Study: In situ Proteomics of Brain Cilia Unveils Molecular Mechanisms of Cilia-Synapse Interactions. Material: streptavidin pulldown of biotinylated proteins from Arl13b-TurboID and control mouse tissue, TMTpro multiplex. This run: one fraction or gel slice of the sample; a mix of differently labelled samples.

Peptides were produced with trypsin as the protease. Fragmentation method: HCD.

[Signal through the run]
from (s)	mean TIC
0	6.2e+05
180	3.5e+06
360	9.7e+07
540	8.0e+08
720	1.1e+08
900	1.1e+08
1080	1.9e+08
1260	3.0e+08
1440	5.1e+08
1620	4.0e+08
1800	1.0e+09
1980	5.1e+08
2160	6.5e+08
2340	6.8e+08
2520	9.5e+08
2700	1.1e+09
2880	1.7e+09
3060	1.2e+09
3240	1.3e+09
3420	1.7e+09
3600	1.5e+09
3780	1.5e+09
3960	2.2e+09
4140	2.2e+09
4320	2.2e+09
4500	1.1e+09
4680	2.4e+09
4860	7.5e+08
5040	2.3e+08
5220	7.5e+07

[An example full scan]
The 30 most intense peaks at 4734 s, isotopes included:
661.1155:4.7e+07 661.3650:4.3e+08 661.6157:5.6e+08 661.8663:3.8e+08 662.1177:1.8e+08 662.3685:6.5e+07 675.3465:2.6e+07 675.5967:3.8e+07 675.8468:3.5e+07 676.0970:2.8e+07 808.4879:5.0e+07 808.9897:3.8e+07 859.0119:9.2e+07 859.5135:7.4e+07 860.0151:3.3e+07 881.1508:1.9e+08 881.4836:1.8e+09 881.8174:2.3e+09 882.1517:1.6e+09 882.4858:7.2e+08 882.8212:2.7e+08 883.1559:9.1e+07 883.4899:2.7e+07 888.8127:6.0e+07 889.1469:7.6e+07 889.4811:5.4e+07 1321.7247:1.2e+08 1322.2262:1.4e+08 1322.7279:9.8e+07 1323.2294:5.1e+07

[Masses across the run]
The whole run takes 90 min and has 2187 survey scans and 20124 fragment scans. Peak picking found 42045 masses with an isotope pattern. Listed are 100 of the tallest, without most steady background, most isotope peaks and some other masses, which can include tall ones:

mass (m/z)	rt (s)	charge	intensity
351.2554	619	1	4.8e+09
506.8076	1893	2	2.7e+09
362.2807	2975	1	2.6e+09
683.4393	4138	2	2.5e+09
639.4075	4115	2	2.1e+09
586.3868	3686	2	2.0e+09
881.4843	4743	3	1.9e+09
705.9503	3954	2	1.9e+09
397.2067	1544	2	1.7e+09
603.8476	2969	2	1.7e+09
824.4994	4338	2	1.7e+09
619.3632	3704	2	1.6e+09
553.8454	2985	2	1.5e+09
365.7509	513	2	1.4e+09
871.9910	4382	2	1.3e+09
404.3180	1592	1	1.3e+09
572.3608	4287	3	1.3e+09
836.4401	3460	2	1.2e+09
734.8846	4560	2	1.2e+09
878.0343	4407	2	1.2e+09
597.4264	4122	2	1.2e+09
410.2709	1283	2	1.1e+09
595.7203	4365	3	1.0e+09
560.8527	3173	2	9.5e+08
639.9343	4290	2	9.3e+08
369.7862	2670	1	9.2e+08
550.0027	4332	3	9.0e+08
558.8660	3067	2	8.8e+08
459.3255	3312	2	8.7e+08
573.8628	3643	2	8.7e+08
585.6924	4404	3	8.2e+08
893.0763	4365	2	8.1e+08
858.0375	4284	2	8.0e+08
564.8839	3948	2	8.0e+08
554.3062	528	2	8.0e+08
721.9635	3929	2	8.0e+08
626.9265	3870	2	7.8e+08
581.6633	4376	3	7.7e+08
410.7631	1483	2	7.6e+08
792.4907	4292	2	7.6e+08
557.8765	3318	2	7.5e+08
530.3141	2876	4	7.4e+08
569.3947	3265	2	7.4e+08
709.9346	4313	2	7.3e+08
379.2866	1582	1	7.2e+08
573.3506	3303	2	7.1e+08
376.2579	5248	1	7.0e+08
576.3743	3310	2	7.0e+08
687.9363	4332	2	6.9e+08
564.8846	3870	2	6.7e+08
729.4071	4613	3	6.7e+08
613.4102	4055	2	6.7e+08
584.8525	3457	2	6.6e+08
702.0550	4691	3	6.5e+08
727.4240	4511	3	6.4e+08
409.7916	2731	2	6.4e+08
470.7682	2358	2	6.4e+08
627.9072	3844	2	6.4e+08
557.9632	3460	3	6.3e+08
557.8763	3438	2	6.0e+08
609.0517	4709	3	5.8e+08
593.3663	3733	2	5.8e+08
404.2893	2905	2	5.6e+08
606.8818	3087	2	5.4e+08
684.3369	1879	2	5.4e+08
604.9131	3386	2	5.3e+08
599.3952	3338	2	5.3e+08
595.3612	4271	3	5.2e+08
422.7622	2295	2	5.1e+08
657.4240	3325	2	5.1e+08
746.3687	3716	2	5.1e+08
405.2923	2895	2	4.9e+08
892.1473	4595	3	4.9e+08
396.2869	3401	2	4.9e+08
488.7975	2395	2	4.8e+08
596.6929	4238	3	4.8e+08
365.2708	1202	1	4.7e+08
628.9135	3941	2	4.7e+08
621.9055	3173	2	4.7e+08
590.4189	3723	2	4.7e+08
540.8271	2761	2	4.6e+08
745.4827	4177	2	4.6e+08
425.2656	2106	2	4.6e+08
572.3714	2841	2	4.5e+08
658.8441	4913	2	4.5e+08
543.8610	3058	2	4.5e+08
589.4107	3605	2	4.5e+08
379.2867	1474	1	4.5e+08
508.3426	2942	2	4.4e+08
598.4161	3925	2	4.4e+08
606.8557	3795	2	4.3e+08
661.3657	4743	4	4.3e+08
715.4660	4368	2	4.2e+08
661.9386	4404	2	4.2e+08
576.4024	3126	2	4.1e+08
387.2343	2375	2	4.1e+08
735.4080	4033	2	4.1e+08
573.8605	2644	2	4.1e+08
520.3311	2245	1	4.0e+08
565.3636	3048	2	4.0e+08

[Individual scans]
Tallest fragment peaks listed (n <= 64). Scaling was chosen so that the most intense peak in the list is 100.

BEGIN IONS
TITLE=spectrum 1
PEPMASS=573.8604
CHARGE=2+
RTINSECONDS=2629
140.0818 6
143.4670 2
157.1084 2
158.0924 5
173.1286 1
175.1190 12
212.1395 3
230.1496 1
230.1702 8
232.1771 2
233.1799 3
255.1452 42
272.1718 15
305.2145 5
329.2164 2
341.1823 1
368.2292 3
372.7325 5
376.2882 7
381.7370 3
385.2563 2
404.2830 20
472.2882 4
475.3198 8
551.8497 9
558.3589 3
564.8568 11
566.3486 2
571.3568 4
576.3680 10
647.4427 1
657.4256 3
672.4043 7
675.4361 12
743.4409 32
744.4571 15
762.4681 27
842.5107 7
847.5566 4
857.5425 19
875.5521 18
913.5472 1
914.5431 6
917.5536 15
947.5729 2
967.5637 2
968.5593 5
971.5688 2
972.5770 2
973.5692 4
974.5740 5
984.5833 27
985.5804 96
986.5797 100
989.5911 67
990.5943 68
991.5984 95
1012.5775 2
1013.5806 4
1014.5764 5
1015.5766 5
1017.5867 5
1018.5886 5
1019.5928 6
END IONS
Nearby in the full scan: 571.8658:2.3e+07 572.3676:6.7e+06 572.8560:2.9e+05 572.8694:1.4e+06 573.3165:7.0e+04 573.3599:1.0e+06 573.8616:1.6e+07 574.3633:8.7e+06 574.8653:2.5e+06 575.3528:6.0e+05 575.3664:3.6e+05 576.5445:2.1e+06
Peak annotations:
ion	m/z
y(1) +R	175.12
y(2) +P	272.17
y(3) +L	385.26
y(4) +S	472.29
y(5) +V	571.36
y(6) +T	672.40
y(7) +A	743.44
b(1) +(tmtpro)-V	404.28
b(2) +A	475.32
b(3) +T	576.37
b(4) +V	675.44
b(5) +S	762.47
b(6) +L	875.55
y(1)-H2O	157.11
y(1)-NH3	158.09
y(2)-NH3	255.15
y(3)-NH3	368.23
b(3)-H2O	558.36
b(4)-H2O	657.43
b(5)-H2O	744.46
b(6)-H2O	857.54
a(1)	376.29
a(4)	647.44
a(6)	847.56
precursor-H2O^2	564.86
whole tag	305.21
Candidate: (tmtpro)-VATVSLPR
Estimated probability: 0.99
Source protein: Trypsin (P00761, Sus scrofa), a common contaminant

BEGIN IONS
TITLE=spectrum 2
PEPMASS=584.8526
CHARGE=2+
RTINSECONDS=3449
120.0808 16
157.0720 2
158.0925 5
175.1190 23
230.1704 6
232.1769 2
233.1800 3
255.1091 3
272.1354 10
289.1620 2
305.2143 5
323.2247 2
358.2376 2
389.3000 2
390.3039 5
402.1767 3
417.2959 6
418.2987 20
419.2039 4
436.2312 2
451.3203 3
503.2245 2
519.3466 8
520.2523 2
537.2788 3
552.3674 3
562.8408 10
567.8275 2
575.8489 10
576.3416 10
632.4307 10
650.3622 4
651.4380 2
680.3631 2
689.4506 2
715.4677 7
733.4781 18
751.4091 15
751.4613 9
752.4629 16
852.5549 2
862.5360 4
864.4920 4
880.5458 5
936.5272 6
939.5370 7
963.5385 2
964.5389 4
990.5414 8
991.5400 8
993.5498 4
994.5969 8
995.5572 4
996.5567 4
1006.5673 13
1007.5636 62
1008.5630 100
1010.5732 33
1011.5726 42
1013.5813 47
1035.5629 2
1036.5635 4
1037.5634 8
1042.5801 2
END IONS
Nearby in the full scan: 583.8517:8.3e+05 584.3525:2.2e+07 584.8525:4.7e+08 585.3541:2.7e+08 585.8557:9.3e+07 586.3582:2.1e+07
Peak annotations:
ion	m/z
y(1) +R	175.12
y(2) +N	289.16
y(3) +F	436.23
y(4) +T	537.28
y(5) +L	650.36
y(6) +T	751.41
b(1) +(tmtpro)-L	418.30
b(2) +T	519.35
b(3) +L	632.43
b(4) +T	733.48
b(5) +F	880.55
b(6) +N	994.60
y(1)-NH3	158.09
y(2)-NH3	272.14
y(3)-NH3	419.20
y(4)-NH3	520.25
b(4)-H2O	715.47
b(5)-H2O	862.54
a(1)	390.30
a(5)	852.55
precursor-H2O^2	575.85
precursor-NH3^2	576.34
immonium F	120.08
whole tag	305.21
Candidate: (tmtpro)-LTLTFNR
Estimated probability: 0.99
Source protein: ATP synthase F(1) complex subunit gamma, mitochondrial (Atp5f1c, Q91VR2)

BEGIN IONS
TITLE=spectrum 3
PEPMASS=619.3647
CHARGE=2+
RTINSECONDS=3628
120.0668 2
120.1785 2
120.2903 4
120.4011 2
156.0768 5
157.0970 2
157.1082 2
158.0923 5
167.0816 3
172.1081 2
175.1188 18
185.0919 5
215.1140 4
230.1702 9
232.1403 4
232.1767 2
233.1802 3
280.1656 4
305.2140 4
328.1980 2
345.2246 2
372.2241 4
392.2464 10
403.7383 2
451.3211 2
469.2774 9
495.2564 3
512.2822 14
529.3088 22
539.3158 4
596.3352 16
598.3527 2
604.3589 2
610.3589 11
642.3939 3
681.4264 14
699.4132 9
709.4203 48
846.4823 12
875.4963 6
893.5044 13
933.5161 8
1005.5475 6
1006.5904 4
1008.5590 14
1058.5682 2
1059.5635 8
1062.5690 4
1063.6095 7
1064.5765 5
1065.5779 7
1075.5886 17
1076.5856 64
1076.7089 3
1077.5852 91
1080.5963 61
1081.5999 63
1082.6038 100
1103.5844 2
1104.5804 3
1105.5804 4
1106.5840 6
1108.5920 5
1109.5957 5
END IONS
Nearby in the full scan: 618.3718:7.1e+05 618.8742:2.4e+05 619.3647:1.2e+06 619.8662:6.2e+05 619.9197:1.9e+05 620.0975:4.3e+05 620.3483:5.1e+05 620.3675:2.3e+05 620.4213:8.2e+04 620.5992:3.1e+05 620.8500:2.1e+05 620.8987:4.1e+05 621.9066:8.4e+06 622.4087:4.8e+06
Peak annotations:
ion	m/z
y(1) +R	175.12
y(2) +G	232.14
y(3) +I	345.22
y(5) +PS	529.31
y(6) +L	642.39
y(7) +G	699.41
y(8) +F	846.48
b(1) +(tmtpro)-S	392.25
b(2) +F	539.32
b(3) +G	596.34
b(4) +L	709.42
b(6) +PS	893.50
b(7) +I	1006.59
b(8) +G	1063.61
y(1)-H2O	157.11
y(1)-NH3	158.09
y(2)-NH3	215.11
y(3)-NH3	328.20
y(5)-NH3	512.28
b(6)-H2O	875.50
a(4)	681.43
precursor-H2O^2	610.36
whole tag	305.21
Candidate: (tmtpro)-SFGLPSIGR
Estimated probability: 0.99
Source protein: Propionyl-CoA carboxylase alpha chain, mitochondrial (Pcca, Q91ZA3)

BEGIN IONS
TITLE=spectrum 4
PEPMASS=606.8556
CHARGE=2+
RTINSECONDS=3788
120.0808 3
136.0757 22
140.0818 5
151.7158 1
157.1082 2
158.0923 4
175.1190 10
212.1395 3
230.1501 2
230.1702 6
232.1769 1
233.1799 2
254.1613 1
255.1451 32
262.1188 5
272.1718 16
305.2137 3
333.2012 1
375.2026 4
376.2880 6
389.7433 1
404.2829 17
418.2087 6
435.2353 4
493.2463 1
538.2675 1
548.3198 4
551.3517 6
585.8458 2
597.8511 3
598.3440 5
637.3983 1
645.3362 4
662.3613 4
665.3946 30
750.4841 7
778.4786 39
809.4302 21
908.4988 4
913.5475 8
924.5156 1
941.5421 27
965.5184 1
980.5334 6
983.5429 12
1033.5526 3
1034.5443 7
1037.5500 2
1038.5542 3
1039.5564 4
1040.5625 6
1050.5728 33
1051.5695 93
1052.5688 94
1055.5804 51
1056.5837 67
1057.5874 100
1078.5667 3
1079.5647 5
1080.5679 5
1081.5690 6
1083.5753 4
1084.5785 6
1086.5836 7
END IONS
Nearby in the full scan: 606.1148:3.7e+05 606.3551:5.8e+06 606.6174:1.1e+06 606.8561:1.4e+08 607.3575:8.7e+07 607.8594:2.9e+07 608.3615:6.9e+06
Peak annotations:
ion	m/z
y(1) +R	175.12
y(2) +P	272.17
y(3) +Y	435.24
y(4) +L	548.32
y(5) +N	662.36
y(6) +F	809.43
b(1) +(tmtpro)-V	404.28
b(2) +F	551.35
b(3) +N	665.39
b(4) +L	778.48
b(5) +Y	941.54
y(1)-H2O	157.11
y(1)-NH3	158.09
y(2)-H2O	254.16
y(2)-NH3	255.15
y(3)-NH3	418.21
y(5)-NH3	645.34
b(5)-NH3	924.52
a(1)	376.29
a(3)	637.40
a(4)	750.48
a(5)	913.55
precursor-H2O^2	597.85
precursor-NH3^2	598.34
internal FNL	375.20
internal FNLY	538.27
immonium F	120.08
immonium Y	136.08
whole tag	305.21
Candidate: (tmtpro)-VFNLYPR
Estimated probability: 0.99
Source protein: Dihydropyrimidinase-related protein 2 (Dpysl2, O08553)

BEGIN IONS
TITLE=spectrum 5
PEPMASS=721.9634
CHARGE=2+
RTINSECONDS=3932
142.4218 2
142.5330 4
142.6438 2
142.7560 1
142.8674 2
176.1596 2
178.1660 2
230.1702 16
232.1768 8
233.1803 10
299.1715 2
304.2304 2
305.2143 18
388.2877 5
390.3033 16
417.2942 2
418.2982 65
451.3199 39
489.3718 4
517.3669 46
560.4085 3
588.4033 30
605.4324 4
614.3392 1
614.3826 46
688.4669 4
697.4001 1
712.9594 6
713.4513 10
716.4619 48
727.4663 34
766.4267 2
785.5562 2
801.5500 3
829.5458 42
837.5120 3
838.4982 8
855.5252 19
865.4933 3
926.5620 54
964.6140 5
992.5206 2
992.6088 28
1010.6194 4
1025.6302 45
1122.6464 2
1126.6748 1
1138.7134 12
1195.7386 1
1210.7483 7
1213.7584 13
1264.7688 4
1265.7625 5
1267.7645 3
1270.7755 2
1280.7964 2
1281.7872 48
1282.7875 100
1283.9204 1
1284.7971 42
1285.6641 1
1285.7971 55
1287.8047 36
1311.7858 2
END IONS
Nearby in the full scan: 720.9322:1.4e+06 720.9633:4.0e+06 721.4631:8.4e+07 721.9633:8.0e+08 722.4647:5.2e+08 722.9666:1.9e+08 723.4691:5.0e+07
Peak annotations:
ion	m/z
y(1) +K(tmtpro)	451.32
y(2) +Y	614.38
y(3) +L	727.47
y(4) +Q	855.53
y(5) +A	926.56
y(6) +V	1025.63
b(1) +(tmtpro)-L	418.30
b(2) +V	517.37
b(3) +A	588.40
b(4) +Q	716.46
b(5) +L	829.55
b(6) +Y	992.61
y(4)-H2O	837.51
y(4)-NH3	838.50
a(1)	390.30
a(2)	489.37
a(3)	560.41
a(4)	688.47
a(5)	801.55
a(6)	964.61
precursor-H2O^2	712.96
precursor-NH3^2	713.45
internal VAQ	299.17
whole tag	305.21
Candidate: (tmtpro)-LVAQLYK(tmtpro)
Estimated probability: 0.99
Source protein: Citrate synthase, mitochondrial (Cs, Q9CZU6)

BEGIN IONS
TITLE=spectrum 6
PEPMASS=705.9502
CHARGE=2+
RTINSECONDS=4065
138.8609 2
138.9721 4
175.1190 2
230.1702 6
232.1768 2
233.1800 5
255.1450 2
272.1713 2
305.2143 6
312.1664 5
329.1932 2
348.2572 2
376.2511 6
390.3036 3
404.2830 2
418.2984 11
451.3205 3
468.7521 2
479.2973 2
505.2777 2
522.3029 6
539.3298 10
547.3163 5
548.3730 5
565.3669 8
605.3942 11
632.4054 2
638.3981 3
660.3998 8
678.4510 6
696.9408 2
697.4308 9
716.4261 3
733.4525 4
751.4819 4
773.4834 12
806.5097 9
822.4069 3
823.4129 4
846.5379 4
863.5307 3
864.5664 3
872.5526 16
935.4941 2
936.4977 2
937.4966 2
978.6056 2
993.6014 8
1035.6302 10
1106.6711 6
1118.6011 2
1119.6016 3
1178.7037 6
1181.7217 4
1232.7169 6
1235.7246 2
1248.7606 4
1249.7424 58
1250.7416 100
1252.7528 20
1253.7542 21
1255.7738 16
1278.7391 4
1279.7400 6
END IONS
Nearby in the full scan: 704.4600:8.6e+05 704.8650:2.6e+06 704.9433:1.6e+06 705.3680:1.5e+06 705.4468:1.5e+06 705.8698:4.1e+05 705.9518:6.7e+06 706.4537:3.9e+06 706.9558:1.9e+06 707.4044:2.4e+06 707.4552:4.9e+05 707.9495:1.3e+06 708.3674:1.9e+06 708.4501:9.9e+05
Peak annotations:
ion	m/z
y(1) +K(tmtpro)	451.32
y(2) +P	548.37
y(3) +G	605.39
y(4) +Q	733.45
y(5) +L	846.54
y(6) +F	993.60
b(1) +(tmtpro)-L	418.30
b(2) +F	565.37
b(3) +L	678.45
b(4) +Q	806.51
b(5) +G	863.53
y(4)-NH3	716.43
a(1)	390.30
precursor-H2O^2	696.94
whole tag	305.21
Candidate: (tmtpro)-LFLQGPK(tmtpro)
Estimated probability: 0.99
Source protein: Pyruvate carboxylase, mitochondrial (Pc, Q05920)

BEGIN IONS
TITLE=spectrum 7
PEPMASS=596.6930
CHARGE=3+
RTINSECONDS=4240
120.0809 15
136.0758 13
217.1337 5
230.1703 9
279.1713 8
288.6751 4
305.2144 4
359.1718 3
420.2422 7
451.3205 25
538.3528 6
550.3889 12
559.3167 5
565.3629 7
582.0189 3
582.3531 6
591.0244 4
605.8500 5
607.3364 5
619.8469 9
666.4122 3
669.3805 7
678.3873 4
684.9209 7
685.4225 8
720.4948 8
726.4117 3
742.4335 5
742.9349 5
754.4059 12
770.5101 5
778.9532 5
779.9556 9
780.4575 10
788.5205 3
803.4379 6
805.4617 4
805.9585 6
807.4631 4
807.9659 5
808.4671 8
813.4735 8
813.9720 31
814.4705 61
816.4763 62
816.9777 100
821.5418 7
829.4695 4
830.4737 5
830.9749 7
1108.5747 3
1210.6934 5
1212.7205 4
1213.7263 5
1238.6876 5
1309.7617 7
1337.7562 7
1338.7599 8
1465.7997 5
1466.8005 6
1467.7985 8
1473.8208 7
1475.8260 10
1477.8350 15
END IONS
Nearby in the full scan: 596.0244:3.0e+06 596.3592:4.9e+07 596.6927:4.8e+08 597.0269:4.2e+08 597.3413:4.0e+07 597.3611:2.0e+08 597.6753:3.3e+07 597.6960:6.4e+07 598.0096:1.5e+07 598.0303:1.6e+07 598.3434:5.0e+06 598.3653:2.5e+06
Peak annotations:
ion	m/z
y(1) +K(tmtpro)	451.32
y(2) +V	550.39
y(4) +GL	720.49
y(5) +T	821.54
y(9)^2	684.92
b(1) +(tmtpro)-D	420.24
b(2)^2 +R	288.68
b(8)	1238.69
b(8)^2	619.85
b(9) +V	1337.76
b(9)^2	669.38
b(2)-NH3	559.32
b(4)-NH3	803.44
b(7)-NH3	1108.57
a(8)	1210.69
a(9)	1309.76
precursor-NH3^3	591.02
immonium F	120.08
whole tag	305.21
y(9)^2+i	685.42
b(9)+i	1338.76
Candidate: (tmtpro)-DRPFFTGLVK(tmtpro)
Estimated probability: 0.99
Source protein: a variant or close relative of Nucleoside diphosphate kinase B (Nme2, Q01768)

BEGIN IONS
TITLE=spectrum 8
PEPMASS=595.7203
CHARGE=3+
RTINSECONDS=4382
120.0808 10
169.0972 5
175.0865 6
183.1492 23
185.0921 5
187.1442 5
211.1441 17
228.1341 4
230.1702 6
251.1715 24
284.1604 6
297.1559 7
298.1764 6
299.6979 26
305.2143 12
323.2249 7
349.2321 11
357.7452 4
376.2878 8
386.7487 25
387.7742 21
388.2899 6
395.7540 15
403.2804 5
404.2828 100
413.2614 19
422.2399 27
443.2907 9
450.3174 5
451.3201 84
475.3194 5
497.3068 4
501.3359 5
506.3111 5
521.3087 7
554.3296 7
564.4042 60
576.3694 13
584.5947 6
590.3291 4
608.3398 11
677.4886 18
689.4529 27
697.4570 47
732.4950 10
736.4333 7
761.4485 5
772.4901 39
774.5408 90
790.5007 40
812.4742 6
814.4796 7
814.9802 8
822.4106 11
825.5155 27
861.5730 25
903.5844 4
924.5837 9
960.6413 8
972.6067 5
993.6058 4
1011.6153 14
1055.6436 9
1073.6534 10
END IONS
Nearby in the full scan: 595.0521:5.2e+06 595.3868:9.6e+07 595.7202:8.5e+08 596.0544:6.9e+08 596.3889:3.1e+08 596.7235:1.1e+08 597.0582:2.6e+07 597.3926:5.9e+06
Peak annotations:
ion	m/z
y(1) +K(tmtpro)	451.32
y(2) +I	564.40
y(3) +L	677.49
y(4) +P	774.54
y(4)^2	387.77
y(5) +S	861.57
y(6) +V	960.64
b(1) +(tmtpro)-V	404.28
b(2) +P	501.34
b(4) +PV	697.46
b(5) +Q	825.52
b(6) +V	924.58
b(7) +S	1011.62
b(7)-H2O	993.61
a(1)	376.29
internal PL-CO	183.15
internal SP	185.09
internal PL	211.14
internal VQ	228.13
internal VSP	284.16
internal SPL	298.18
internal PPVQ	422.24
internal PPVQV	521.31
internal PPVQVS	608.34
whole tag	305.21
Candidate: (tmtpro)-VPPVQVSPLIK(tmtpro)
Estimated probability: 0.99
Source protein: ATP synthase F(0) complex subunit e, mitochondrial (Atp5me, Q06185)

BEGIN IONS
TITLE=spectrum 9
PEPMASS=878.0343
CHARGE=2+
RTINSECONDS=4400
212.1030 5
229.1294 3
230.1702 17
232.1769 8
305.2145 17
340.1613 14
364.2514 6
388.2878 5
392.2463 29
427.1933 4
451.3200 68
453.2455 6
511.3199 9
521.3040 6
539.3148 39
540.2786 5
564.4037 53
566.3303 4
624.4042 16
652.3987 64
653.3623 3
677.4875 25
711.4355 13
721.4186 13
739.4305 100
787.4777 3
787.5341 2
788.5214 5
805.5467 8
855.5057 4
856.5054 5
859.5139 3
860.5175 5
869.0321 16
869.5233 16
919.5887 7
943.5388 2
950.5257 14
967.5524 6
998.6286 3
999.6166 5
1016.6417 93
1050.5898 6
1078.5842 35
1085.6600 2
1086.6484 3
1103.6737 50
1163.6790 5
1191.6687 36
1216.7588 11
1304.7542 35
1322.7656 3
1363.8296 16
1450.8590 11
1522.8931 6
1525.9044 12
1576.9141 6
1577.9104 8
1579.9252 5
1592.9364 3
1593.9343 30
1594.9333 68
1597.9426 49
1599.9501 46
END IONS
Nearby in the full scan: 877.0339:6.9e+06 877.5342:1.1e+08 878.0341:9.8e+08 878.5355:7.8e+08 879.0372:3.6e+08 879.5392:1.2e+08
Peak annotations:
ion	m/z
y(1) +K(tmtpro)	451.32
y(2) +L	564.40
y(3) +I	677.49
y(4) +Q	805.55
y(5) +N	919.59
y(6) +P	1016.64
y(7) +S	1103.67
y(8) +L	1216.76
y(9) +F	1363.83
b(1) +(tmtpro)-S	392.25
b(2) +F	539.31
b(3) +L	652.40
b(4) +S	739.43
b(6) +PN	950.53
b(7) +Q	1078.58
b(8) +I	1191.67
b(9) +L	1304.75
y(4)-H2O	787.53
y(4)-NH3	788.52
y(6)-NH3	999.62
y(7)-H2O	1085.66
y(7)-NH3	1086.65
b(2)-H2O	521.30
b(4)-H2O	721.42
a(1)	364.25
a(2)	511.32
a(3)	624.40
a(4)	711.44
a(7)	1050.59
a(8)	1163.68
precursor-H2O^2	869.03
precursor-NH3^2	869.52
internal PN	212.10
internal PNQ	340.16
internal SPNQ	427.19
internal PNQI	453.25
internal PNQIL	566.33
whole tag	305.21
Candidate: (tmtpro)-SFLSPNQILK(tmtpro)
Estimated probability: 0.99
Source protein: ATP synthase peripheral stalk subunit OSCP, mitochondrial (Atp5po, Q9DB20)

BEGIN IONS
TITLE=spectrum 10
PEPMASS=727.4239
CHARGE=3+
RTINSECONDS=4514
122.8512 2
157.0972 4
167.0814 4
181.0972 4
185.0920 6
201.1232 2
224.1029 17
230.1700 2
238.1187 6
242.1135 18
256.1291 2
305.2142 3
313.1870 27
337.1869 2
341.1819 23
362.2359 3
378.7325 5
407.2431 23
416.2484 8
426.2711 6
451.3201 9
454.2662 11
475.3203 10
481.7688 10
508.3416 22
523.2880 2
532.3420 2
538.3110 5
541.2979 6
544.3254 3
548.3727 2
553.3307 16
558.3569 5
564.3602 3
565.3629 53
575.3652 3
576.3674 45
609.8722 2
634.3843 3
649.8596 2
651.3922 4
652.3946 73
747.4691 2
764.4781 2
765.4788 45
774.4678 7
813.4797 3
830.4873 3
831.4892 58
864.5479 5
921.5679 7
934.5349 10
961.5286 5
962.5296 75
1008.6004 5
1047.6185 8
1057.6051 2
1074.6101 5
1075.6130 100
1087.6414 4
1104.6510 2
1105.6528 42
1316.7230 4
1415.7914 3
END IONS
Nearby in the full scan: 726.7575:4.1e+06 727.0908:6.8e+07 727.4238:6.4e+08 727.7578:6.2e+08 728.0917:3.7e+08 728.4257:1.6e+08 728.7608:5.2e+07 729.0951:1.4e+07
Peak annotations:
ion	m/z
y(1) +K(tmtpro)	451.32
y(2) +G	508.34
y(3) +G	565.36
y(4) +S	652.39
y(5) +L	765.48
y(6) +V	864.55
y(7) +G	921.57
y(8) +S	1008.60
y(9) +P	1105.65
y(9)^2	553.33
y(10)^2 +L	609.87
b(1) +(tmtpro)-G	362.24
b(2) +L	475.32
b(3) +T	576.37
b(5) +PT	774.47
b(6) +G	831.49
b(7) +M	962.53
b(8) +L	1075.61
b(11) +PSG	1316.72
b(12) +V	1415.79
y(4)-H2O	634.38
y(5)-H2O	747.47
y(9)-H2O	1087.64
y(9)-H2O^2	544.33
b(3)-H2O	558.36
b(6)-H2O	813.48
b(8)-H2O	1057.61
a(3)	548.37
a(7)	934.53
a(8)	1047.62
internal GV	157.10
internal PS-H2O	167.08
internal PS	185.09
internal LS	201.12
internal PSG-H2O	224.10
internal PTG-H2O	238.12
internal PSG	242.11
internal PTG	256.13
internal PSGV	341.18
internal PSGVL	454.27
internal PSGVLS	541.30
whole tag	305.21
Candidate: (tmtpro)-GLTPTGMLPSGVLSGGK(tmtpro)
Estimated probability: 0.99
Source protein: Protein phosphatase 3 catalytic subunit alpha (Ppp3ca, P63328)

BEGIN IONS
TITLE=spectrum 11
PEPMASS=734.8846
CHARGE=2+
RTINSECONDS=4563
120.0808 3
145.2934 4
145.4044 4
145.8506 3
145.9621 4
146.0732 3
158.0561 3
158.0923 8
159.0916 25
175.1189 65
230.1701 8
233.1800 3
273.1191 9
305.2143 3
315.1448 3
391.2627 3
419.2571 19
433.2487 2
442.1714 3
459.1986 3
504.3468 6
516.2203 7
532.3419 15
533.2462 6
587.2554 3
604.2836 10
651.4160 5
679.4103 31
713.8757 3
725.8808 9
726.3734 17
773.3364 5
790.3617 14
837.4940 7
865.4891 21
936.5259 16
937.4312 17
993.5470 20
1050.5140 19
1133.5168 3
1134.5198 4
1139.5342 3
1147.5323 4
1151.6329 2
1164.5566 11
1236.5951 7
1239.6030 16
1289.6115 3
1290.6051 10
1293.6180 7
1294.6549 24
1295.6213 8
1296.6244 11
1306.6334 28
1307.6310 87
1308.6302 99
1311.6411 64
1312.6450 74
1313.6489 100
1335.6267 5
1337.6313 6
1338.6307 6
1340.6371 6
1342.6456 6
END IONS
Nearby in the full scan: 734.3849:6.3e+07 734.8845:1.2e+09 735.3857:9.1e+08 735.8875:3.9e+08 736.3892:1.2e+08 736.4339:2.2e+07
Peak annotations:
ion	m/z
y(1) +R	175.12
y(4) +GWD	533.25
y(5) +A	604.28
y(6) +W	790.36
y(7) +F	937.43
y(8) +L	1050.51
b(1) +(tmtpro)-N	419.26
b(2) +L	532.34
b(3) +F	679.41
b(4) +W	865.49
b(5) +A	936.53
b(6) +G	993.55
b(8) +WD	1294.65
y(1)-NH3	158.09
y(2)-NH3	273.12
y(3)-NH3	459.20
y(4)-NH3	516.22
y(5)-NH3	587.26
y(6)-NH3	773.34
a(1)	391.26
a(2)	504.35
a(3)	651.42
a(4)	837.49
precursor-H2O^2	725.88
precursor-NH3^2	726.37
internal WAG	315.14
immonium F	120.08
immonium W	159.09
whole tag	305.21
Candidate: (tmtpro)-NLFWAGWDR
Estimated probability: 0.99
Source protein: Protease 1 (P15636, Achromobacter lyticus), a common contaminant

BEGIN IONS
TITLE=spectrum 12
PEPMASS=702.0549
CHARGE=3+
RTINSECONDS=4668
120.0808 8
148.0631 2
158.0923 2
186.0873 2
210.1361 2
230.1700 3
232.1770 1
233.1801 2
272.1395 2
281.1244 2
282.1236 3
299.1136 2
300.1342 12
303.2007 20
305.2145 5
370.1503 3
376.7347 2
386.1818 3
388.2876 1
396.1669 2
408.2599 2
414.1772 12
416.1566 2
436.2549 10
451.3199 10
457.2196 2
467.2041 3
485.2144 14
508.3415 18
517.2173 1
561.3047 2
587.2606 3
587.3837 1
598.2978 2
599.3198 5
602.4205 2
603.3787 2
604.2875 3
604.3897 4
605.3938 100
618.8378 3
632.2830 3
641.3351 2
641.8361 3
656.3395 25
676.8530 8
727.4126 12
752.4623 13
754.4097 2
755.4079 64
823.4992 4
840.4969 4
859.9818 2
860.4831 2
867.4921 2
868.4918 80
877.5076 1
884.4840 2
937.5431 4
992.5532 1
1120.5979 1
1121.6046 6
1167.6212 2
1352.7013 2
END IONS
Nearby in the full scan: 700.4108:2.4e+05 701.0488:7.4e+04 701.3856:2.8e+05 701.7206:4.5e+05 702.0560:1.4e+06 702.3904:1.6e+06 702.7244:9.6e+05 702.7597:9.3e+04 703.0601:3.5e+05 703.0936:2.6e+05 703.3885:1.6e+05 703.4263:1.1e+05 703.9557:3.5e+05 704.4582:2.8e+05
Peak annotations:
ion	m/z
y(1) +K(tmtpro)	451.32
y(2) +G	508.34
y(3) +P	605.39
y(3)^2	303.20
y(4) +F	752.46
y(4)^2	376.73
y(5) +A	823.50
y(6) +N	937.54
y(8)^2 +PW(ox)	618.84
b(1) +(tmtpro)-M	436.25
b(2) +Y	599.32
b(3) +G	656.34
b(4) +V	755.41
b(5) +L	868.49
b(7) +PW(ox)	1167.62
b(9) +NA	1352.70
y(3)-H2O	587.38
a(1)	408.26
a(4)	727.41
a(5)	840.50
internal NA-CO	158.09
internal NA	186.09
internal PW(ox)-CO	272.14
internal PW(ox)	300.13
internal PW(ox)N	414.18
internal PW(ox)NA	485.21
internal PW(ox)NAF	632.28
immonium F	120.08
whole tag	305.21
Candidate: (tmtpro)-MYGVLPW(ox)NAFPGK(tmtpro)
Estimated probability: 0.40
Alternatives: (tmtpro)-MYGVLP(ox)WNAFPGK(tmtpro) - 0.35
Too few site-determining ions to place the modification firmly.
Source protein: Myelin proteolipid protein (Plp1, P60202), if the peptide is right

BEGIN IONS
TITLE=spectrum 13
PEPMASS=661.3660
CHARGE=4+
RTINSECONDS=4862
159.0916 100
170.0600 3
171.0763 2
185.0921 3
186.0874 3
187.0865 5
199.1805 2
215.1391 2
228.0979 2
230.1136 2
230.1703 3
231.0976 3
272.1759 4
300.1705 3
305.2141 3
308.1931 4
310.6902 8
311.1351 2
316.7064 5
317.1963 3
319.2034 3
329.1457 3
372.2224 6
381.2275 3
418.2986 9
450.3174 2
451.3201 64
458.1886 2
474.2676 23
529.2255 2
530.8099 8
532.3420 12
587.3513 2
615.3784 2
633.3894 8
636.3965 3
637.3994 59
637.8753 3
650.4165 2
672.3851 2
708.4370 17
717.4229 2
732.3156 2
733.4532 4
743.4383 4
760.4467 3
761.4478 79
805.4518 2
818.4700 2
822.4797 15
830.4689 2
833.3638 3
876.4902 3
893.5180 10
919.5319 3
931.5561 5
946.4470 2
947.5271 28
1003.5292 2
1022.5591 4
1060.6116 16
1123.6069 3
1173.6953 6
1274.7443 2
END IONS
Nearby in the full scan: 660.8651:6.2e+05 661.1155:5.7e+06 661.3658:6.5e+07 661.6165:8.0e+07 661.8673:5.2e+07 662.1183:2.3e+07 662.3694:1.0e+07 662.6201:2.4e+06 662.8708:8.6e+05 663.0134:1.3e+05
Peak annotations:
ion	m/z
y(1) +K(tmtpro)	451.32
y(2) +W	637.40
y(2)^2	319.20
y(3) +A	708.44
y(4) +N	822.48
y(5) +A	893.52
y(6) +E	1022.56
y(7) +T	1123.61
b(1) +(tmtpro)-I	418.30
b(2) +N	532.34
b(3) +T	633.39
b(4) +Q	761.45
b(5) +W	947.53
b(6) +L	1060.61
b(7) +L	1173.70
b(8) +T	1274.74
y(2)-NH3^2	310.69
y(4)-NH3	805.45
y(5)-NH3	876.49
b(3)-H2O	615.38
b(4)-H2O	743.44
a(4)	733.45
a(5)	919.53
internal AN	186.09
internal LT	215.14
internal TQ	230.11
internal TE	231.10
internal WL-CO	272.18
internal WL	300.17
immonium W	159.09
whole tag	305.21
Candidate: (tmtpro)-INTQWLLTSGTTEANAWK(tmtpro)
Estimated probability: 0.99
Source protein: Streptavidin (P22629, Streptomyces avidinii), a common contaminant

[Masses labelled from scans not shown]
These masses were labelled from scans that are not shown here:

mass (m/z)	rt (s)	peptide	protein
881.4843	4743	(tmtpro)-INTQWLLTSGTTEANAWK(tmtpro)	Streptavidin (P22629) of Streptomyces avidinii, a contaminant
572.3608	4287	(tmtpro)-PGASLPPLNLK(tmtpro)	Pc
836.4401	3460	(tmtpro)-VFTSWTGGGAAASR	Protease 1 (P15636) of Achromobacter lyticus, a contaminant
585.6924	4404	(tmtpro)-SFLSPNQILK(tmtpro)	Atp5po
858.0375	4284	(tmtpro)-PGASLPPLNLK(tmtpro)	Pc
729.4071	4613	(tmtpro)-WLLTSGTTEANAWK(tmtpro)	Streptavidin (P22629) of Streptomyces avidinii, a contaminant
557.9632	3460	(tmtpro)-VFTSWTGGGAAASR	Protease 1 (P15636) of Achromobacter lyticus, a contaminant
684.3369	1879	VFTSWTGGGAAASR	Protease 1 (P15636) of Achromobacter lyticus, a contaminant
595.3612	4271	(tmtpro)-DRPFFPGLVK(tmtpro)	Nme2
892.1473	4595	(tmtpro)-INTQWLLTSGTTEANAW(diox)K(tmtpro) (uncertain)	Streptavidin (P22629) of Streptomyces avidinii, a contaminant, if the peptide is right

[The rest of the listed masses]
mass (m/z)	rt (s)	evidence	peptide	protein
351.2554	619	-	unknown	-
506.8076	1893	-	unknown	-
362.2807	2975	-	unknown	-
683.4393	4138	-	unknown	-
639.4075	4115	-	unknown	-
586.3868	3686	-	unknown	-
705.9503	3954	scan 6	(tmtpro)-LFLQGPK(tmtpro)	Pc
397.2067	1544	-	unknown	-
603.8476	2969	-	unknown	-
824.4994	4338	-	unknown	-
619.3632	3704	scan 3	(tmtpro)-SFGLPSIGR	Pcca
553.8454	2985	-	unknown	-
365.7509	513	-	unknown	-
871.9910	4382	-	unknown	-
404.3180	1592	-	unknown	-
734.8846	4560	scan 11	(tmtpro)-NLFWAGWDR	Protease 1 (P15636) of Achromobacter lyticus, a contaminant
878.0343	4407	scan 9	(tmtpro)-SFLSPNQILK(tmtpro)	Atp5po
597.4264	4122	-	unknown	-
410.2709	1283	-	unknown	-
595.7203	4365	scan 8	(tmtpro)-VPPVQVSPLIK(tmtpro)	Atp5me
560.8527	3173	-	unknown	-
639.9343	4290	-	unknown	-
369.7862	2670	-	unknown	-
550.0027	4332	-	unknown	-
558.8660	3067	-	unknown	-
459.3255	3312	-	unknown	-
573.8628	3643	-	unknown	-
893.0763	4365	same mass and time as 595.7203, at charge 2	(tmtpro)-VPPVQVSPLIK(tmtpro)	Atp5me
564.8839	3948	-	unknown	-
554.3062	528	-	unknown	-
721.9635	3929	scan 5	(tmtpro)-LVAQLYK(tmtpro)	Cs
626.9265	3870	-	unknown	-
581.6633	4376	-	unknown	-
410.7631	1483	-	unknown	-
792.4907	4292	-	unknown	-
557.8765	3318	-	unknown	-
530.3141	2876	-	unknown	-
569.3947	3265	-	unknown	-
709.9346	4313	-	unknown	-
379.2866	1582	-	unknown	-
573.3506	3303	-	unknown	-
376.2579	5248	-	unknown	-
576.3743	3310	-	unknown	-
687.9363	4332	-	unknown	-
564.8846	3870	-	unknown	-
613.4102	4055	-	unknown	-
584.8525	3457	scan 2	(tmtpro)-LTLTFNR	Atp5f1c
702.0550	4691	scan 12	(tmtpro)-MYGVLPW(ox)NAFPGK(tmtpro) (only a guess)	Plp1, if the peptide is right
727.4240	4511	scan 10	(tmtpro)-GLTPTGMLPSGVLSGGK(tmtpro)	Ppp3ca
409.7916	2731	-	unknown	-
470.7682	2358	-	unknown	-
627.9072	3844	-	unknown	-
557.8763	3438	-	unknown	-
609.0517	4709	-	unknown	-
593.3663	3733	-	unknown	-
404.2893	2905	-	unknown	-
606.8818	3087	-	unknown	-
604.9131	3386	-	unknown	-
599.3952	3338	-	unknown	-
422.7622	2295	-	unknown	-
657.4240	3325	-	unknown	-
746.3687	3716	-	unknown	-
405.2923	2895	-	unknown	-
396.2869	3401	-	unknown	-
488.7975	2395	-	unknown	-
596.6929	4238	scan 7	(tmtpro)-DRPFFTGLVK(tmtpro)	a variant or close relative of Nme2
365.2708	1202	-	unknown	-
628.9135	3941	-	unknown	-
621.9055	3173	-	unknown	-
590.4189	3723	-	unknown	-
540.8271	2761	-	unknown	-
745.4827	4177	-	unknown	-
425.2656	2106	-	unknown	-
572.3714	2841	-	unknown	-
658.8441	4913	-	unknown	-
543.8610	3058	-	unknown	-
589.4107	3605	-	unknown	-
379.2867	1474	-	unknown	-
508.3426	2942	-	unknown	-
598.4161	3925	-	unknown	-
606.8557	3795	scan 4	(tmtpro)-VFNLYPR	Dpysl2
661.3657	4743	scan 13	(tmtpro)-INTQWLLTSGTTEANAWK(tmtpro)	Streptavidin (P22629) of Streptomyces avidinii, a contaminant
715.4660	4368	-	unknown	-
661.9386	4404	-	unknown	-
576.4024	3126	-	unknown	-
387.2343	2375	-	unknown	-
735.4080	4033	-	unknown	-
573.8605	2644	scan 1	(tmtpro)-VATVSLPR	Trypsin (P00761) of Sus scrofa, a contaminant
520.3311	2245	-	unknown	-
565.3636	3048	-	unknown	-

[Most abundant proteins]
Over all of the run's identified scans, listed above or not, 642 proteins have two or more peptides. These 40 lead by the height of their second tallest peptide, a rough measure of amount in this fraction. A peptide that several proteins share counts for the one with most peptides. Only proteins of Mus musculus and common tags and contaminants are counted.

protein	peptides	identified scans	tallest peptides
Protease 1 (P15636, Achromobacter lyticus), a common contaminant	41	100	1.2e+09 1.2e+09 2.8e+08
Pyruvate carboxylase, mitochondrial (Pc, Q05920)	64	91	1.9e+09 8.0e+08 2.5e+08
Streptavidin (P22629, Streptomyces avidinii), a common contaminant	28	91	1.9e+09 6.7e+08 3.9e+08
Nucleoside diphosphate kinase B (Nme2, Q01768)	6	11	5.2e+08 4.8e+08 2.2e+08
ATP synthase F(0) complex subunit e, mitochondrial (Atp5me, Q06185)	6	15	1.0e+09 3.6e+08 1.6e+07
ADP/ATP translocase 2 (Slc25a5, P51881)	10	16	5.8e+08 3.1e+08 5.9e+07
Trypsin (P00761, Sus scrofa), a common contaminant	8	12	4.1e+08 2.9e+08 1.7e+07
ATP synthase peripheral stalk subunit OSCP, mitochondrial (Atp5po, Q9DB20)	16	25	1.2e+09 2.7e+08 1.9e+08
Myelin proteolipid protein (Plp1, P60202)	15	36	6.5e+08 2.3e+08 5.9e+07
Aconitate hydratase, mitochondrial (Aco2, Q99KI0)	10	14	2.8e+08 2.0e+08 3.3e+07
Dihydropyrimidinase-related protein 1 (Crmp1, P97427)	4	8	3.1e+08 2.0e+08 3.0e+06
Protein SCAI (Scai, Q8C8N2)	8	8	1.9e+08 1.9e+08 3.1e+07
Citrate synthase, mitochondrial (Cs, Q9CZU6)	19	28	8.0e+08 1.8e+08 1.6e+08
Serine/threonine-protein phosphatase 2A 65 kDa regulatory subunit A alpha isoform (Ppp2r1a, Q76MZ3)	10	17	2.2e+08 1.6e+08 1.4e+08
Tubulin beta-2A chain (Tubb2a, Q7TMM9)	28	50	1.6e+08 1.2e+08 1.1e+08
LanC-like protein 2 (Lancl2, Q9JJK2)	8	12	3.1e+08 1.2e+08 4.4e+07
Propionyl-CoA carboxylase alpha chain, mitochondrial (Pcca, Q91ZA3)	24	37	1.6e+09 1.1e+08 5.0e+07
Neurexin-1 (Nrxn1, Q9CS84)	12	17	1.9e+08 1.1e+08 1.0e+07
Tenascin-R (Tnr, Q8BYI9)	16	20	1.5e+08 1.0e+08 5.2e+07
2',3'-cyclic-nucleotide 3'-phosphodiesterase (Cnp, P16330)	8	12	2.3e+08 1.0e+08 2.7e+07
Serine/threonine-protein phosphatase 2A 56 kDa regulatory subunit epsilon isoform (Ppp2r5e, Q61151)	6	9	2.4e+08 1.0e+08 1.5e+07
Dynamin-1-like protein (Dnm1l, Q8K1M6)	9	12	9.8e+07 9.7e+07 4.2e+07
Neural cell adhesion molecule 1 (Ncam1, P13595)	7	8	2.8e+08 8.4e+07 7.8e+06
Tubulin alpha-1B chain (Tuba1b, P05213) (or a close relative)	24	36	1.9e+08 8.1e+07 5.4e+07
AP-2 complex subunit beta (Ap2b1, Q9DBG3)	13	17	1.0e+08 7.5e+07 2.2e+07
Succinate-semialdehyde dehydrogenase, mitochondrial (Aldh5a1, Q8BWF0)	4	6	1.0e+08 7.3e+07 1.6e+07
Cytoplasmic dynein 1 heavy chain 1 (Dync1h1, Q9JHU4)	38	43	1.1e+08 6.7e+07 6.6e+07
26S proteasome non-ATPase regulatory subunit 12 (Psmd12, Q9D8W5)	3	3	7.4e+07 6.6e+07 2.0e+06
Cytochrome c, somatic (Cycs, P62897)	2	4	1.9e+08 6.4e+07
Sodium/potassium-transporting ATPase subunit beta-1 (Atp1b1, P14094)	6	8	3.4e+08 6.1e+07 4.3e+06
ATP synthase F(1) complex subunit alpha, mitochondrial (Atp5f1a, Q03265)	10	11	2.4e+08 5.9e+07 3.4e+07
Solute carrier family 25 member 3 (Slc25a3, Q8VEM8)	7	10	1.6e+08 5.8e+07 1.8e+07
Cytochrome b-c1 complex subunit 8 (Uqcrq, Q9CQ69)	5	7	2.5e+08 5.3e+07 9.1e+06
Mitochondrial carrier homolog 2 (Mtch2, Q791V5)	5	8	8.5e+07 5.1e+07 2.7e+07
Cullin-associated NEDD8-dissociated protein 1 (Cand1, Q6ZQ38)	7	8	5.9e+07 5.0e+07 1.1e+07
Serine/threonine-protein kinase mTOR (Mtor, Q9JLN9)	14	16	2.0e+08 4.8e+07 1.0e+07
Glucose-6-phosphate isomerase (Gpi, P06745)	11	18	7.4e+07 4.5e+07 3.3e+07
Glutathione S-transferase Mu 1 (Gstm1, P10649)	12	15	9.5e+07 4.4e+07 1.7e+07
Cytoplasmic FMR1-interacting protein 2 (Cyfip2, Q5SQX6)	10	14	5.1e+07 4.3e+07 1.5e+07
Transportin-2 (Tnpo2, Q99LG2)	5	7	6.1e+07 4.1e+07 1.1e+07